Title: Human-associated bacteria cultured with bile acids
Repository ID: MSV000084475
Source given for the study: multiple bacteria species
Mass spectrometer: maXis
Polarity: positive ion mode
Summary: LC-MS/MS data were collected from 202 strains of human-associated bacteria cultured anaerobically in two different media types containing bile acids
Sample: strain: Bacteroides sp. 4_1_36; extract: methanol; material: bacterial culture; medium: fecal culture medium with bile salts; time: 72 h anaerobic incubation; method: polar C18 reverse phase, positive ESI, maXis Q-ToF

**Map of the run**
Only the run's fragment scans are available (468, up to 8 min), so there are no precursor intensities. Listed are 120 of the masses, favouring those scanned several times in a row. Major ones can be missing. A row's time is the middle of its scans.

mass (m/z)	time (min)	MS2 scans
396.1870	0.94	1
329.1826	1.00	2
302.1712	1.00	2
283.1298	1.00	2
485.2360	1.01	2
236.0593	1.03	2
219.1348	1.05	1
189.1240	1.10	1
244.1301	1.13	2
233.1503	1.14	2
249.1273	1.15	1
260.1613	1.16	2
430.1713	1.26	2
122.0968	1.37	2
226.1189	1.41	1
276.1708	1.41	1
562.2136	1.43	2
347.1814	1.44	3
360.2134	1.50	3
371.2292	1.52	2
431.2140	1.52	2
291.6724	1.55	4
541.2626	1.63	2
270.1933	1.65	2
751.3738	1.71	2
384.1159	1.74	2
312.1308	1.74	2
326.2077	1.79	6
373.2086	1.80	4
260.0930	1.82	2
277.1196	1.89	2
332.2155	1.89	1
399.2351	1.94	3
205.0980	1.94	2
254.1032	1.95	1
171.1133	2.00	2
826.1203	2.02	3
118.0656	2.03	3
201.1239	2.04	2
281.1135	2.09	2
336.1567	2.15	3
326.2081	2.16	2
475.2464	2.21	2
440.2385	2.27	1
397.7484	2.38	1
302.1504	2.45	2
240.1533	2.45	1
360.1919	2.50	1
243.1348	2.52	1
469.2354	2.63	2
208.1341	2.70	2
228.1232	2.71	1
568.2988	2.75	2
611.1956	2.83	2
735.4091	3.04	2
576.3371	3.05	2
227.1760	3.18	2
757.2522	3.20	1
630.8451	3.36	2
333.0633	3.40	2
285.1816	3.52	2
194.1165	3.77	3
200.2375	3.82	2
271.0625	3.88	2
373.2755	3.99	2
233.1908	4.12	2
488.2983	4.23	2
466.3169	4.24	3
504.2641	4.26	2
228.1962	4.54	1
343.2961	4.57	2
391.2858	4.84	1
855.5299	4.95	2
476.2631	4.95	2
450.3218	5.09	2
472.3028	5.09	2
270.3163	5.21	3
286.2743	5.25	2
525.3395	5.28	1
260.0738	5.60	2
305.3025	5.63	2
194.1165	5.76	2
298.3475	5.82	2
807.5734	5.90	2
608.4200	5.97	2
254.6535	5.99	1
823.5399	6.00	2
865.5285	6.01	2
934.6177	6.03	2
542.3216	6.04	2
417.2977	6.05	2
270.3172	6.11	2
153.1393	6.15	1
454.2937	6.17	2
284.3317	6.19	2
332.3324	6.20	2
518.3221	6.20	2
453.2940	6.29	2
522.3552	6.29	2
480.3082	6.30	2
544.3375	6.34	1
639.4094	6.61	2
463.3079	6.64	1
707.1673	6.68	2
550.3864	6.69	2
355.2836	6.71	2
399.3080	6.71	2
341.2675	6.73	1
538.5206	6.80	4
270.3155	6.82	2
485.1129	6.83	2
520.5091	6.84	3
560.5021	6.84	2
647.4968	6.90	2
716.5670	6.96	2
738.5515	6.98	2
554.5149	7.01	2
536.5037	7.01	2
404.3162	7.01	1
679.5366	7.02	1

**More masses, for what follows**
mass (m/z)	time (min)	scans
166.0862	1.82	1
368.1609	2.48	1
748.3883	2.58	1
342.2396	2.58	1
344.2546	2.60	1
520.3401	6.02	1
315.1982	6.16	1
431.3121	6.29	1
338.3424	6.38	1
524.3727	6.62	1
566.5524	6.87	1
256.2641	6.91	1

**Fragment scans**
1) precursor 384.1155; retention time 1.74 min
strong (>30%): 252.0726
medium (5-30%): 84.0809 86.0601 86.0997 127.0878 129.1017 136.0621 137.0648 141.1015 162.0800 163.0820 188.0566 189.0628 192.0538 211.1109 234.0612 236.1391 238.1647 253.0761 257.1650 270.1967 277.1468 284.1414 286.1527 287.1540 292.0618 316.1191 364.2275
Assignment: [M+H]+ of C14H17N5O8, probably S-N6-succinyladenosine, O=C(O)CC(Nc1ncnc2c1ncn2C1OC(CO)C(O)C1O)C(=O)O. Confidence 0.87.
Ranked candidates for C14H17N5O8 [M+H]+:
  S-N6-succinyladenosine, O=C(O)CC(Nc1ncnc2c1ncn2C1OC(CO)C(O)C1O)C(=O)O: 87%
  none of these: 13%
Peak formulas, by exact mass:
  m/z 252.0726 C9H10N5O4+ (*n1cnc2c(NC(CC(=O)O)C(=O)O)ncnc21)
  m/z 236.1391 C12H18N3O2+
  m/z 192.0538 C9H8N2O3+•
  m/z 162.0800 C9H10N2O+•
  m/z 136.0621 C5H6N5+ protonated adenine
  m/z 129.1017 C6H13N2O+
  m/z 127.0878 C6H11N2O+
  m/z 86.0601 C4H8NO+
  m/z 84.0809 C5H10N+

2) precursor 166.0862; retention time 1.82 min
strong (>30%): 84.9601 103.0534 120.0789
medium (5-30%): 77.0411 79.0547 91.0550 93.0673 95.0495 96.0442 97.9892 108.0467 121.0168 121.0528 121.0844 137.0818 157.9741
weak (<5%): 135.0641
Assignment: [M+H]+ of C9H11NO2, probably Phenylalanine, NC(Cc1ccccc1)C(=O)O.

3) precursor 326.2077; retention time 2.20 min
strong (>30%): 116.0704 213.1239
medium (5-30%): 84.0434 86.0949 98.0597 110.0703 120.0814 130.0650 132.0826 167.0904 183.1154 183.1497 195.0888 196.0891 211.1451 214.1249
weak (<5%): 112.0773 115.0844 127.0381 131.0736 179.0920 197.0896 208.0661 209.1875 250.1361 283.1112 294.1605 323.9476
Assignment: [M+H]+ of C16H27N3O4; a weak lead is Ile-Pro-Pro, CCC(C)C(N)C(=O)N1CCCC1C(=O)N1CCCC1C(=O)O or something close to it. Confidence 0.51. Class: Polypeptides.
Peak formulas, by exact mass:
  m/z 213.1239 C10H17N2O3+
  m/z 211.1451 C11H19N2O2+
  m/z 195.0888 C10H13NO3+•
  m/z 183.1497 C10H19N2O+
  m/z 130.0650 C9H8N+
  m/z 120.0814 C8H10N+
  m/z 116.0704 C5H10NO2+
  m/z 98.0597 C5H8NO+
  m/z 84.0434 C4H6NO+

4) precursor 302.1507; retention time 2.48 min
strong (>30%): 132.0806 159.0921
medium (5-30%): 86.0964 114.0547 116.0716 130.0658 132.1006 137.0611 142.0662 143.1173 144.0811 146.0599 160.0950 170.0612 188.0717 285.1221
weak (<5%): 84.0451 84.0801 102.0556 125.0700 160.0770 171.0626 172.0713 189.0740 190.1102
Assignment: [M+H]+ of C16H19N3O3; probably trp-pro, NC(Cc1c[nH]c2ccccc12)C(=O)N1CCCC1C(=O)O or a near isomer. Confidence 0.77. Class: Carboxylic acids and derivatives.
Peak formulas, by exact mass:
  m/z 285.1221 C16H17N2O3+
  m/z 188.0717 C11H10NO2+
  m/z 170.0612 C11H8NO+
  m/z 159.0921 C10H11N2+
  m/z 146.0599 C9H8NO+
  m/z 144.0811 C10H10N+
  m/z 143.1173 C7H15N2O+
  m/z 142.0662 C10H8N+
  m/z 132.0806 C9H10N+
  m/z 130.0658 C9H8N+
  m/z 116.0716 C5H10NO2+
  m/z 114.0547 C5H8NO2+
  m/z 86.0964 C5H12N+

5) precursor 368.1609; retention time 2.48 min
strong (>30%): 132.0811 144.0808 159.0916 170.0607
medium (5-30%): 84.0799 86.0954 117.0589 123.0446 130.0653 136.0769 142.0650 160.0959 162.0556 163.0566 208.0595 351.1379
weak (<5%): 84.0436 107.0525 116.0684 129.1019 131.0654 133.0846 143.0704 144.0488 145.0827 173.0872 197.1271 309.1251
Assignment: [M+H]+ of C20H21N3O4; a weak lead is Tryptophyltyrosine, NC(Cc1c[nH]c2ccccc12)C(=O)NC(Cc1ccc(O)cc1)C(=O)O or something close to it. Confidence 0.69. Class: Carboxylic acids and derivatives.
Peak formulas, by exact mass:
  m/z 208.0595 C10H10NO4+
  m/z 170.0607 C11H8NO+
  m/z 162.0556 C9H8NO2+
  m/z 159.0916 C10H11N2+
  m/z 144.0808 C10H10N+
  m/z 142.0650 C10H8N+
  m/z 136.0769 C8H10NO+
  m/z 132.0811 C9H10N+
  m/z 130.0653 C9H8N+
  m/z 123.0446 C7H7O2+
  m/z 84.0799 C5H10N+

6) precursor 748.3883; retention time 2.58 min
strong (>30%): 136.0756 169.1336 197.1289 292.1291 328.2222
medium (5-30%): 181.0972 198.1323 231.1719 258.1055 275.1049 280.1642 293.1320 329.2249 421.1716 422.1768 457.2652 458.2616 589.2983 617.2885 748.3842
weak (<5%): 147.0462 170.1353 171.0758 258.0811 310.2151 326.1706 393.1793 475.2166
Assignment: [M+H]+ of C35H53N7O11; a weak lead is CC(C)CC(NC(=O)C(NC(=O)C1CCCN1C(=O)C(CCC(=O)O)NC(=O)C(CCC(N)=O)NC(=O)C(N)Cc1ccc(O)cc1)C(C)C)C(=O)O or something close to it. Confidence 0.51. Class: Carboxylic acids and derivatives.
Peak formulas, by exact mass:
  m/z 748.3842 precursor
  m/z 326.1706 C15H24N3O5+
  m/z 258.1055 C5H16N5O7+
  m/z 231.1719 C11H23N2O3+
  m/z 197.1289 C10H17N2O2+
  m/z 181.0972 C9H13N2O2+
  m/z 171.0758 C7H11N2O3+
  m/z 169.1336 C9H17N2O+
  m/z 136.0756 C8H10NO+

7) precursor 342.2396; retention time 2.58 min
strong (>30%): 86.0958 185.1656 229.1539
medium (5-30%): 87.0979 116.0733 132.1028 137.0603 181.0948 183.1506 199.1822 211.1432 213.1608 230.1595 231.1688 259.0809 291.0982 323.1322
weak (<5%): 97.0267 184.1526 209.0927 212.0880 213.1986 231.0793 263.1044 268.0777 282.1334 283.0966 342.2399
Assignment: [M+H]+ of C17H31N3O4; a weak lead is diprotin A, CCC(C)C(N)C(=O)N1CCCC1C(=O)NC(C(=O)O)C(C)CC or something close to it. Confidence 0.58.
Ranked candidates for C17H31N3O4 [M+H]+:
  diprotin A, CCC(C)C(N)C(=O)N1CCCC1C(=O)NC(C(=O)O)C(C)CC: 15%
  none of these: 85%
Peak formulas, by exact mass:
  m/z 342.2399 precursor
  m/z 229.1539 C11H21N2O3+
  m/z 213.1608 C11H21N2O2+
  m/z 211.1432 C11H19N2O2+
  m/z 185.1656 C10H21N2O+
  m/z 183.1506 C10H19N2O+
  m/z 137.0603 C8H9O2+
  m/z 132.1028 C6H14NO2+
  m/z 86.0958 C5H12N+

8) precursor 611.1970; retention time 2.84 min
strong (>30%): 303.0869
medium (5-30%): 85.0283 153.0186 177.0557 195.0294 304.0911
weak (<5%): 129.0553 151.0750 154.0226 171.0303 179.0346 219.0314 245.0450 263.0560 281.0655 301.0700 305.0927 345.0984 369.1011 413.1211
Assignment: [M+H]+ of C28H34O15; a weak lead is Hesperidin, COc1ccc(C2CC(=O)c3c(O)cc(OC4OC(COC5OC(C)C(O)C(O)C5O)C(O)C(O)C4O)cc3O2)cc1O or something close to it. Confidence 0.52. Class: Flavonoids.
Peak formulas, by exact mass:
  m/z 303.0869 C16H15O6+
  m/z 263.0560 C13H11O6+
  m/z 195.0294 C9H7O5+
  m/z 177.0557 C10H9O3+
  m/z 153.0186 C7H5O4+
  m/z 85.0283 C4H5O2+

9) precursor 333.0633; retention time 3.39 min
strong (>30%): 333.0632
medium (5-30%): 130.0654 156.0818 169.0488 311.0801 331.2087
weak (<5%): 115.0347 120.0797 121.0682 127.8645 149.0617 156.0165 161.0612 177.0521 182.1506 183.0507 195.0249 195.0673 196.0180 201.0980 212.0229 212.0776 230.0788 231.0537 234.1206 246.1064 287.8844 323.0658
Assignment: [M+Na]+ of C12H14N4O4S; probably Sulfadimethoxine, COc1cc(NS(=O)(=O)c2ccc(N)cc2)nc(OC)n1 or a near isomer. This ion alone may not settle the call. Confidence 0.78.
Peak formulas, by exact mass:
  m/z 333.0632 precursor
  m/z 230.0788 C11H13NNaO3+
  m/z 196.0180 C7H6N3O2S+
  m/z 177.0521 C8H10NaO3+
  m/z 156.0818 C11H10N+
  m/z 130.0654 C9H8N+

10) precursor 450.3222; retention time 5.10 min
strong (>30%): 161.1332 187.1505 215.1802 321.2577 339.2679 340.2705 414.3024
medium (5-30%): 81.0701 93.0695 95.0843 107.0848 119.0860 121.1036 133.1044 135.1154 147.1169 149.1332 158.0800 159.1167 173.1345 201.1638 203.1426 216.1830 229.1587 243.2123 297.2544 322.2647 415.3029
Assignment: [M+H]+ of C26H43NO5, probably Glycoursodeoxycholic acid, CC(CCC(=O)NCC(=O)O)C1CCC2C3C(O)CC4CC(O)CCC4(C)C3CCC12C. Confidence 0.80. Class: Steroids and steroid derivatives.
Ranked candidates for C26H43NO5 [M+H]+:
  Glycoursodeoxycholic acid, CC(CCC(=O)NCC(=O)O)C1CCC2C3C(O)CC4CC(O)CCC4(C)C3CCC12C: 80%
  glycodeoxycholic acid, CC(CCC(=O)NCC(=O)O)C1CCC2C3CCC4CC(O)CCC4(C)C3CC(O)C12C: 3%
  none of these: 17%
Peak formulas, by exact mass:
  m/z 414.3024 C26H40NO3+
  m/z 339.2679 C24H35O+
  m/z 322.2647 C24H34+•
  m/z 321.2577 C24H33+
  m/z 243.2123 C18H27+
  m/z 229.1587 C16H21O+
  m/z 215.1802 C16H23+
  m/z 203.1426 C14H19O+
  m/z 201.1638 C15H21+
  m/z 161.1332 C12H17+
  m/z 159.1167 C12H15+
  m/z 149.1332 C11H17+
  m/z 147.1169 C11H15+
  m/z 119.0860 C9H11+
  m/z 107.0848 C8H11+
  m/z 93.0695 C7H9+
  m/z 81.0701 C6H9+

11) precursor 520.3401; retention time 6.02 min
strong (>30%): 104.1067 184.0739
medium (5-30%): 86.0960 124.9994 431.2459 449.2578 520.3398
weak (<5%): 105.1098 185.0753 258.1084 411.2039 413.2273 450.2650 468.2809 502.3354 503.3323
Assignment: Fragments are those of a lysophosphatidylcholine. Mass fits LPC 18:2, C26H50NO7P, as [M+H]+.
Peak formulas, by exact mass:
  m/z 520.3398 precursor
  m/z 184.0739 C5H15NO4P+
  m/z 124.9994 C2H6O4P+
  m/z 104.1067 C5H14NO+
  m/z 86.0960 C5H12N+

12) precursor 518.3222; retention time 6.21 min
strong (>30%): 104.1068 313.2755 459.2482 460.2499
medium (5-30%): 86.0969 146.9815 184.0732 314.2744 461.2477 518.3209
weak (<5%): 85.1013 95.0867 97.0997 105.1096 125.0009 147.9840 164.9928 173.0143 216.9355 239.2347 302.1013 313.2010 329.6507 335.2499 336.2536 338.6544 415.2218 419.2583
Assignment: Tentative: LPC 16:0 (C24H50NO7P, [M+Na]+).
Peak formulas, by exact mass:
  m/z 518.3209 precursor
  m/z 459.2482 C21H41NaO7P+
  m/z 415.2218 C19H37NaO6P+
  m/z 313.2755 C19H37O3+
  m/z 146.9815 C2H5NaO4P+
  m/z 104.1068 C5H14NO+
  m/z 95.0867 C7H11+
  m/z 86.0969 C5H12N+
  m/z 85.1013 C6H13+

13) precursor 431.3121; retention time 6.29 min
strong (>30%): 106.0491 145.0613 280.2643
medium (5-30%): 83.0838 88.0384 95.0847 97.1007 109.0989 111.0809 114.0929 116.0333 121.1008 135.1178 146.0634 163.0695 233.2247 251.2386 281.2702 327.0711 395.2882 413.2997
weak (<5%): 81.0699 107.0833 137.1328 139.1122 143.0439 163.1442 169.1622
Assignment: [M+H]+ of C22H42N2O6; a weak lead is N-3-hydroxy-13-methyl-hexadecanoyl glycyl-serine, CC(C)CCCCCCCCCCCC(O)CC(=O)NCC(=O)NC(CO)C(=O)O or something close to it. Confidence 0.62. Class: Carboxylic acids and derivatives.
Peak formulas, by exact mass:
  m/z 413.2997 C22H41N2O5+
  m/z 280.2643 C18H34NO+
  m/z 251.2386 C17H31O+
  m/z 163.1442 C7H19N2O2+
  m/z 145.0613 C5H9N2O3+
  m/z 139.1122 C9H15O+
  m/z 137.1328 C10H17+
  m/z 135.1178 C10H15+
  m/z 121.1008 C9H13+
  m/z 116.0333 C4H6NO3+
  m/z 111.0809 C7H11O+
  m/z 106.0491 C3H8NO3+
  m/z 97.1007 C7H13+
  m/z 95.0847 C7H11+
  m/z 88.0384 C3H6NO2+
  m/z 81.0699 C6H9+

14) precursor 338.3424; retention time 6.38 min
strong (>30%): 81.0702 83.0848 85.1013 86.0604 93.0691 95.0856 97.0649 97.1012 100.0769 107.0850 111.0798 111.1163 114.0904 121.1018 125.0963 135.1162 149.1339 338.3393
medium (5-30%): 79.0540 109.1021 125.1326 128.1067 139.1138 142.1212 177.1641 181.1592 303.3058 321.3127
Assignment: Level 3: C22H43NO | [M+H]+ | FA 22:1 amide or isomer. Belongs to fatty acid amide.
Peak formulas, by exact mass:
  m/z 338.3393 precursor
  m/z 303.3058 C22H39+
  m/z 181.1592 C12H21O+
  m/z 177.1641 C13H21+
  m/z 135.1162 C10H15+
  m/z 128.1067 C7H14NO+
  m/z 125.1326 C9H17+
  m/z 125.0963 C8H13O+
  m/z 121.1018 C9H13+
  m/z 114.0904 C6H12NO+
  m/z 111.1163 C8H15+
  m/z 111.0798 C7H11O+
  m/z 109.1021 C8H13+
  m/z 107.0850 C8H11+
  m/z 100.0769 C5H10NO+
  m/z 97.1012 C7H13+
  m/z 97.0649 C6H9O+
  m/z 95.0856 C7H11+
  m/z 93.0691 C7H9+
  m/z 86.0604 C4H8NO+
  m/z 85.1013 C6H13+
  m/z 83.0848 C6H11+
  m/z 81.0702 C6H9+

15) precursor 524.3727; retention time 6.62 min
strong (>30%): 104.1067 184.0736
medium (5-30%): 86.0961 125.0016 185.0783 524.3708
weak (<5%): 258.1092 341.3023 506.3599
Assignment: [M+H]+ of LPC 18:0, C26H54NO7P (rule-based lipid annotation). The spectrum gives chain length, not branching or attachment site.
Peak formulas, by exact mass:
  m/z 524.3708 precursor
  m/z 184.0736 C5H15NO4P+
  m/z 104.1067 C5H14NO+
  m/z 86.0961 C5H12N+

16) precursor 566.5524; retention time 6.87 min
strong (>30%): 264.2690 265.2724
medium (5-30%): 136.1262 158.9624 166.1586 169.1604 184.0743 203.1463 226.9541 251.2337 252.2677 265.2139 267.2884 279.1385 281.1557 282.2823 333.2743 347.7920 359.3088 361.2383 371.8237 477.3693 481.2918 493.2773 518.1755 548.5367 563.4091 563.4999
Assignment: Fragments are those of a ceramide. Mass fits Cer 18:1;O2/18:0, C36H71NO3, as [M+H]+.
Peak formulas, by exact mass:
  m/z 264.2690 C18H34N+
  m/z 252.2677 C17H34N+
  m/z 166.1586 C11H20N+

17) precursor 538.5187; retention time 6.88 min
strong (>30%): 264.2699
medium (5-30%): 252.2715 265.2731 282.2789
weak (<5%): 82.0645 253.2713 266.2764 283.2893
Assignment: The fragments point to ceramide: Cer 18:1;O2/16:0, C34H67NO3, [M+H]+.
Peak formulas, by exact mass:
  m/z 282.2789 C18H36NO+
  m/z 264.2699 C18H34N+

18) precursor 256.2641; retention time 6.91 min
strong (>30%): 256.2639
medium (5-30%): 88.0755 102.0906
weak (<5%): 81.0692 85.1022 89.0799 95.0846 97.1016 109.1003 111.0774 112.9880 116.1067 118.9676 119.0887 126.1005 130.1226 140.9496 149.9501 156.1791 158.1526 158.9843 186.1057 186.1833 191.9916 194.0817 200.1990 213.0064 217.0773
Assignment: [M+H]+ of C16H33NO; probably Palmitamide, CCCCCCCCCCCCCCCC(N)=O or a near isomer. Confidence 0.73. Class: Fatty Acyls.
Peak formulas, by exact mass:
  m/z 256.2639 precursor
  m/z 130.1226 C7H16NO+
  m/z 116.1067 C6H14NO+
  m/z 109.1003 C8H13+
  m/z 102.0906 C5H12NO+
  m/z 97.1016 C7H13+
  m/z 95.0846 C7H11+
  m/z 88.0755 C4H10NO+
  m/z 85.1022 C6H13+
  m/z 81.0692 C6H9+

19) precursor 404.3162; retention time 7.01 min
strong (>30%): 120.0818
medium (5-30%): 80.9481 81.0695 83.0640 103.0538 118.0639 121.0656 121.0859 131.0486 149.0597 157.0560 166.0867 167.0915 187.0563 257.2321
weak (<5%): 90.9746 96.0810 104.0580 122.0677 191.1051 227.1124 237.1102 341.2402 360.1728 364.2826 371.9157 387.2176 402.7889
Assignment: [M+H]+ of C25H41NO3; a weak lead is Phe-C16:0, CCCCCCCCCCCCCCCC(=O)NC(Cc1ccccc1)C(=O)O or something close to it. Confidence 0.50.
Peak formulas, by exact mass:
  m/z 166.0867 C9H12NO2+
  m/z 149.0597 C9H9O2+
  m/z 131.0486 C9H7O+
  m/z 121.0656 C8H9O+
  m/z 120.0818 C8H10N+
  m/z 103.0538 C8H7+
  m/z 81.0695 C6H9+

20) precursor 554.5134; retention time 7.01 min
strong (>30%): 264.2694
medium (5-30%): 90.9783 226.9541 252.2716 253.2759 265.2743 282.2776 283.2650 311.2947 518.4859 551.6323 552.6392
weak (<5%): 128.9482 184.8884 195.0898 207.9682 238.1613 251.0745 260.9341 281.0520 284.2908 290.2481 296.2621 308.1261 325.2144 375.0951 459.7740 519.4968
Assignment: Likely the lipid Cer 34:1;O3 (C34H67NO4, [M+H]+). Confidence 0.74.
Peak formulas, by exact mass:
  m/z 311.2947 C20H39O2+
  m/z 283.2650 C18H35O2+
  m/z 282.2776 C18H36NO+
  m/z 264.2694 C18H34N+

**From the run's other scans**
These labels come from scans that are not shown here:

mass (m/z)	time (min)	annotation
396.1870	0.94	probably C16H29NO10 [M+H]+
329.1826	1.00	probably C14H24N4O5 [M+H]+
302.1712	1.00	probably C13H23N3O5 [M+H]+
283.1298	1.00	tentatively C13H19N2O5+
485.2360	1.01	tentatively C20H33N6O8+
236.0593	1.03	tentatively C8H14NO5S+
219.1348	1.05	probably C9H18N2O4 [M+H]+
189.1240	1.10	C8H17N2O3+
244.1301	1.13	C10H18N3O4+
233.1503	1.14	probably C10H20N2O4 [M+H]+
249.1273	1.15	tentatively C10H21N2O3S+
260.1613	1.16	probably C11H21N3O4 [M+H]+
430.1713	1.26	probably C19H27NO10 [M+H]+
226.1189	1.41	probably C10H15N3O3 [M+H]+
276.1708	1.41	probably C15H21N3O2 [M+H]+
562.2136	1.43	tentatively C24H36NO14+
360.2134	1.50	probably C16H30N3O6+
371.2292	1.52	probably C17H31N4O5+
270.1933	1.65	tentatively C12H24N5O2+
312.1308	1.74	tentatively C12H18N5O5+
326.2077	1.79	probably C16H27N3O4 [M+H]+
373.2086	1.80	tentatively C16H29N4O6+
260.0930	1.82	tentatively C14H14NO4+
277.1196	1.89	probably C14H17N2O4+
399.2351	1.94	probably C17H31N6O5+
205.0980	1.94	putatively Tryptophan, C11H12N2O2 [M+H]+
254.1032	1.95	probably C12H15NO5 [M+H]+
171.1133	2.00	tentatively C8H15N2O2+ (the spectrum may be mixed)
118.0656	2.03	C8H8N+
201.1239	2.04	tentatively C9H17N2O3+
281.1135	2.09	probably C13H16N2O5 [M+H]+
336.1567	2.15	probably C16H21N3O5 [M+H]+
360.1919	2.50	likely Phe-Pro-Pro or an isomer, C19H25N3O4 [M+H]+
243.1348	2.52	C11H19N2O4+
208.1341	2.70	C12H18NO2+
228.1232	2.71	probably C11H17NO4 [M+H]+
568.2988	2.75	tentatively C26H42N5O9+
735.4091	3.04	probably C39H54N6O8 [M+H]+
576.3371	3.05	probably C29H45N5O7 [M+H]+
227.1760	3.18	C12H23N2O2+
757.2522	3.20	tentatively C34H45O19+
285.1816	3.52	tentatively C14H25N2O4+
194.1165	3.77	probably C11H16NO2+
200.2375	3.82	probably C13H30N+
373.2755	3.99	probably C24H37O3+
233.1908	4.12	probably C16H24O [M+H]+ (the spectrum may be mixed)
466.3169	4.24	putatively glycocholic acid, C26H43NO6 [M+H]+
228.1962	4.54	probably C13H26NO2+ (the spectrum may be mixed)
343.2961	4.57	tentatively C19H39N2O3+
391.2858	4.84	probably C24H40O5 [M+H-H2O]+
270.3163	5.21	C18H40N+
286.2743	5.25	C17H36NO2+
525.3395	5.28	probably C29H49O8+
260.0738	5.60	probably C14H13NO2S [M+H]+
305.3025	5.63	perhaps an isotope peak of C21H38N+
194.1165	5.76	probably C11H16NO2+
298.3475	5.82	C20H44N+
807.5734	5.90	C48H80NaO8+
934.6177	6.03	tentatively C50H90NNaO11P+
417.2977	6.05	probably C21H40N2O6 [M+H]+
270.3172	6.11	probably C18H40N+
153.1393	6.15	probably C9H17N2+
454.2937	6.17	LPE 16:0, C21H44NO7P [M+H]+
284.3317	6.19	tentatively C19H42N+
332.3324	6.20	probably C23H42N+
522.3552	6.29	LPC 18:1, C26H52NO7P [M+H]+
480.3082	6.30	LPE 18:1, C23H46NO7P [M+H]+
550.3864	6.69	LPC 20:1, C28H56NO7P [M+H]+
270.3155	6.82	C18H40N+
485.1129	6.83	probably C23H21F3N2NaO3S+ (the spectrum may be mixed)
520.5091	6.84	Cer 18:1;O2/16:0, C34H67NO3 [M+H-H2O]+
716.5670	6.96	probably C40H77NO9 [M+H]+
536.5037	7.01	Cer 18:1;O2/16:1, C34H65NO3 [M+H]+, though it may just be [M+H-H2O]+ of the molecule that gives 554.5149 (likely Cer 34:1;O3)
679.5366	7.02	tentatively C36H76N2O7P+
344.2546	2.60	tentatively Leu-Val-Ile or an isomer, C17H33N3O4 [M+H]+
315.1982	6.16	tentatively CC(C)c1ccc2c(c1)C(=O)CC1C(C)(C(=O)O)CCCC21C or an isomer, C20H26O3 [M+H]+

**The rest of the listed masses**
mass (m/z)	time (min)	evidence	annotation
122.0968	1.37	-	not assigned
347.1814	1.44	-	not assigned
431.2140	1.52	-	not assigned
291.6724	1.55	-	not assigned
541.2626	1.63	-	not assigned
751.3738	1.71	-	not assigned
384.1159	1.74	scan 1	likely S-N6-succinyladenosine, C14H17N5O8 [M+H]+
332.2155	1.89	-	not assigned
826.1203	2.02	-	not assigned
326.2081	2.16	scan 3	tentatively Ile-Pro-Pro or an isomer, C16H27N3O4 [M+H]+
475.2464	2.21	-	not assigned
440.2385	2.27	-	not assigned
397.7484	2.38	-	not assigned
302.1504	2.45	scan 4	likely trp-pro or an isomer, C16H19N3O3 [M+H]+
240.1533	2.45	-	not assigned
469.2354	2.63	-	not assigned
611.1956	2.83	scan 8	tentatively Hesperidin or an isomer, C28H34O15 [M+H]+
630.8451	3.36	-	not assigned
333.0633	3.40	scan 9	likely Sulfadimethoxine or an isomer, C12H14N4O4S [M+Na]+, often an added standard
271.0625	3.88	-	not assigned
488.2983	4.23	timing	probably [M+Na]+ of the molecule that gives 466.3169 (putatively glycocholic acid)
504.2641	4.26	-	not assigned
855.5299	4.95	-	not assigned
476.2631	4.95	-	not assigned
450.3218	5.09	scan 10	likely Glycoursodeoxycholic acid, C26H43NO5 [M+H]+
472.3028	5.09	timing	probably [M+Na]+ of the molecule that gives 450.3218 (likely Glycoursodeoxycholic acid)
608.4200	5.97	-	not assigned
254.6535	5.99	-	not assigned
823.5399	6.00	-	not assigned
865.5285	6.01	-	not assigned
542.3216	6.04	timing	probably [M+Na]+ of the molecule that gives 520.3401 (LPC 18:2)
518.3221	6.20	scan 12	tentatively LPC 16:0 or an isomer, C24H50NO7P [M+Na]+
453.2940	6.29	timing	probably [M+Na]+ of the molecule that gives 431.3121 (C22H42N2O6)
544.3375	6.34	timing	probably [M+Na]+ of the molecule that gives 522.3552 (LPC 18:1)
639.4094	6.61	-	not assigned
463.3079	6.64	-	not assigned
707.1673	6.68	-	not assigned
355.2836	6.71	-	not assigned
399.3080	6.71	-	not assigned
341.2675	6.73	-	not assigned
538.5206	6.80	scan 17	Cer 18:1;O2/16:0, C34H67NO3 [M+H]+
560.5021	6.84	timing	probably [M+Na]+ of the molecule that gives 538.5206 (Cer 18:1;O2/16:0)
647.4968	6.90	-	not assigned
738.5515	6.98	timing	probably [M+Na]+ of the molecule that gives 716.5670 (C40H77NO9)
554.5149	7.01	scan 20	likely Cer 34:1;O3, C34H67NO4 [M+H]+
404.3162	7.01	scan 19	tentatively Phe-C16:0 or an isomer, C25H41NO3 [M+H]+
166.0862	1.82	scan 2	likely Phenylalanine, C9H11NO2 [M+H]+
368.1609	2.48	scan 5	tentatively Tryptophyltyrosine or an isomer, C20H21N3O4 [M+H]+
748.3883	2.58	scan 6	tentatively CC(C)CC(NC(=O)C(NC(=O)C1CCCN1C(=O)C(CCC(=O)O)NC(=O)C(CCC(N)=O)NC(=O)C(N)Cc1ccc(O)cc1)C(C)C)C(=O)O or an isomer, C35H53N7O11 [M+H]+
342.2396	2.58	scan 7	tentatively diprotin A or an isomer, C17H31N3O4 [M+H]+
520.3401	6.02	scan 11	LPC 18:2, C26H50NO7P [M+H]+
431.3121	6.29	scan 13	tentatively N-3-hydroxy-13-methyl-hexadecanoyl glycyl-serine or an isomer, C22H42N2O6 [M+H]+
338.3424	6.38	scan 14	tentatively FA 22:1 amide or an isomer, C22H43NO [M+H]+, usually a lab contaminant
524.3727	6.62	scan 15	LPC 18:0, C26H54NO7P [M+H]+
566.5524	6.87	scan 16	Cer 18:1;O2/18:0, C36H71NO3 [M+H]+
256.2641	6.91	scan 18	likely Palmitamide or an isomer, C16H33NO [M+H]+, usually a lab contaminant

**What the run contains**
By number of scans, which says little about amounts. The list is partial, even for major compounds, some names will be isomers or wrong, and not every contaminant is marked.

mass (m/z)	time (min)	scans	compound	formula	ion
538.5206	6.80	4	Cer 18:1;O2/16:0	C34H67NO3	[M+H]+
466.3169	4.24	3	putatively glycocholic acid	C26H43NO6	[M+H]+
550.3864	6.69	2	LPC 20:1	C28H56NO7P	[M+H]+
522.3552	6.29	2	LPC 18:1	C26H52NO7P	[M+H]+
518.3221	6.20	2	tentatively LPC 16:0 or an isomer	C24H50NO7P	[M+Na]+
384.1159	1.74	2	likely S-N6-succinyladenosine	C14H17N5O8	[M+H]+
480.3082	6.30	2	LPE 18:1	C23H46NO7P	[M+H]+
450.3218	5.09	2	likely Glycoursodeoxycholic acid	C26H43NO5	[M+H]+
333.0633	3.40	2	likely Sulfadimethoxine or an isomer, often an added standard	C12H14N4O4S	[M+Na]+
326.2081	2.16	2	tentatively Ile-Pro-Pro or an isomer	C16H27N3O4	[M+H]+
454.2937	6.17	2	LPE 16:0	C21H44NO7P	[M+H]+
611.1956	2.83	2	tentatively Hesperidin or an isomer	C28H34O15	[M+H]+
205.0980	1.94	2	putatively Tryptophan	C11H12N2O2	[M+H]+
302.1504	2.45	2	likely trp-pro or an isomer	C16H19N3O3	[M+H]+
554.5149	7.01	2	likely Cer 34:1;O3	C34H67NO4	[M+H]+
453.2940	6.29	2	tentatively N-3-hydroxy-13-methyl-hexadecanoyl glycyl-serine or an isomer	C22H42N2O6	probably [M+Na]+
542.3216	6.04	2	LPC 18:2	C26H50NO7P	probably [M+Na]+
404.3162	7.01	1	tentatively Phe-C16:0 or an isomer	C25H41NO3	[M+H]+
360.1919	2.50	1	likely Phe-Pro-Pro or an isomer	C19H25N3O4	[M+H]+
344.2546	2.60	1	tentatively Leu-Val-Ile or an isomer	C17H33N3O4	[M+H]+
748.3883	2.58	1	tentatively CC(C)CC(NC(=O)C(NC(=O)C1CCCN1C(=O)C(CCC(=O)O)NC(=O)C(CCC(N)=O)NC(=O)C(N)Cc1ccc(O)cc1)C(C)C)C(=O)O or an isomer	C35H53N7O11	[M+H]+
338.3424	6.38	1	tentatively FA 22:1 amide or an isomer, usually a lab contaminant	C22H43NO	[M+H]+
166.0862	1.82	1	likely Phenylalanine	C9H11NO2	[M+H]+
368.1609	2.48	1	tentatively Tryptophyltyrosine or an isomer	C20H21N3O4	[M+H]+
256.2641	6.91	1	likely Palmitamide or an isomer, usually a lab contaminant	C16H33NO	[M+H]+
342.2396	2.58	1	tentatively diprotin A or an isomer	C17H31N3O4	[M+H]+
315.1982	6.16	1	tentatively CC(C)c1ccc2c(c1)C(=O)CC1C(C)(C(=O)O)CCCC21C or an isomer	C20H26O3	[M+H]+
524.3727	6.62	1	LPC 18:0	C26H54NO7P	[M+H]+
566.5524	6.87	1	Cer 18:1;O2/18:0	C36H71NO3	[M+H]+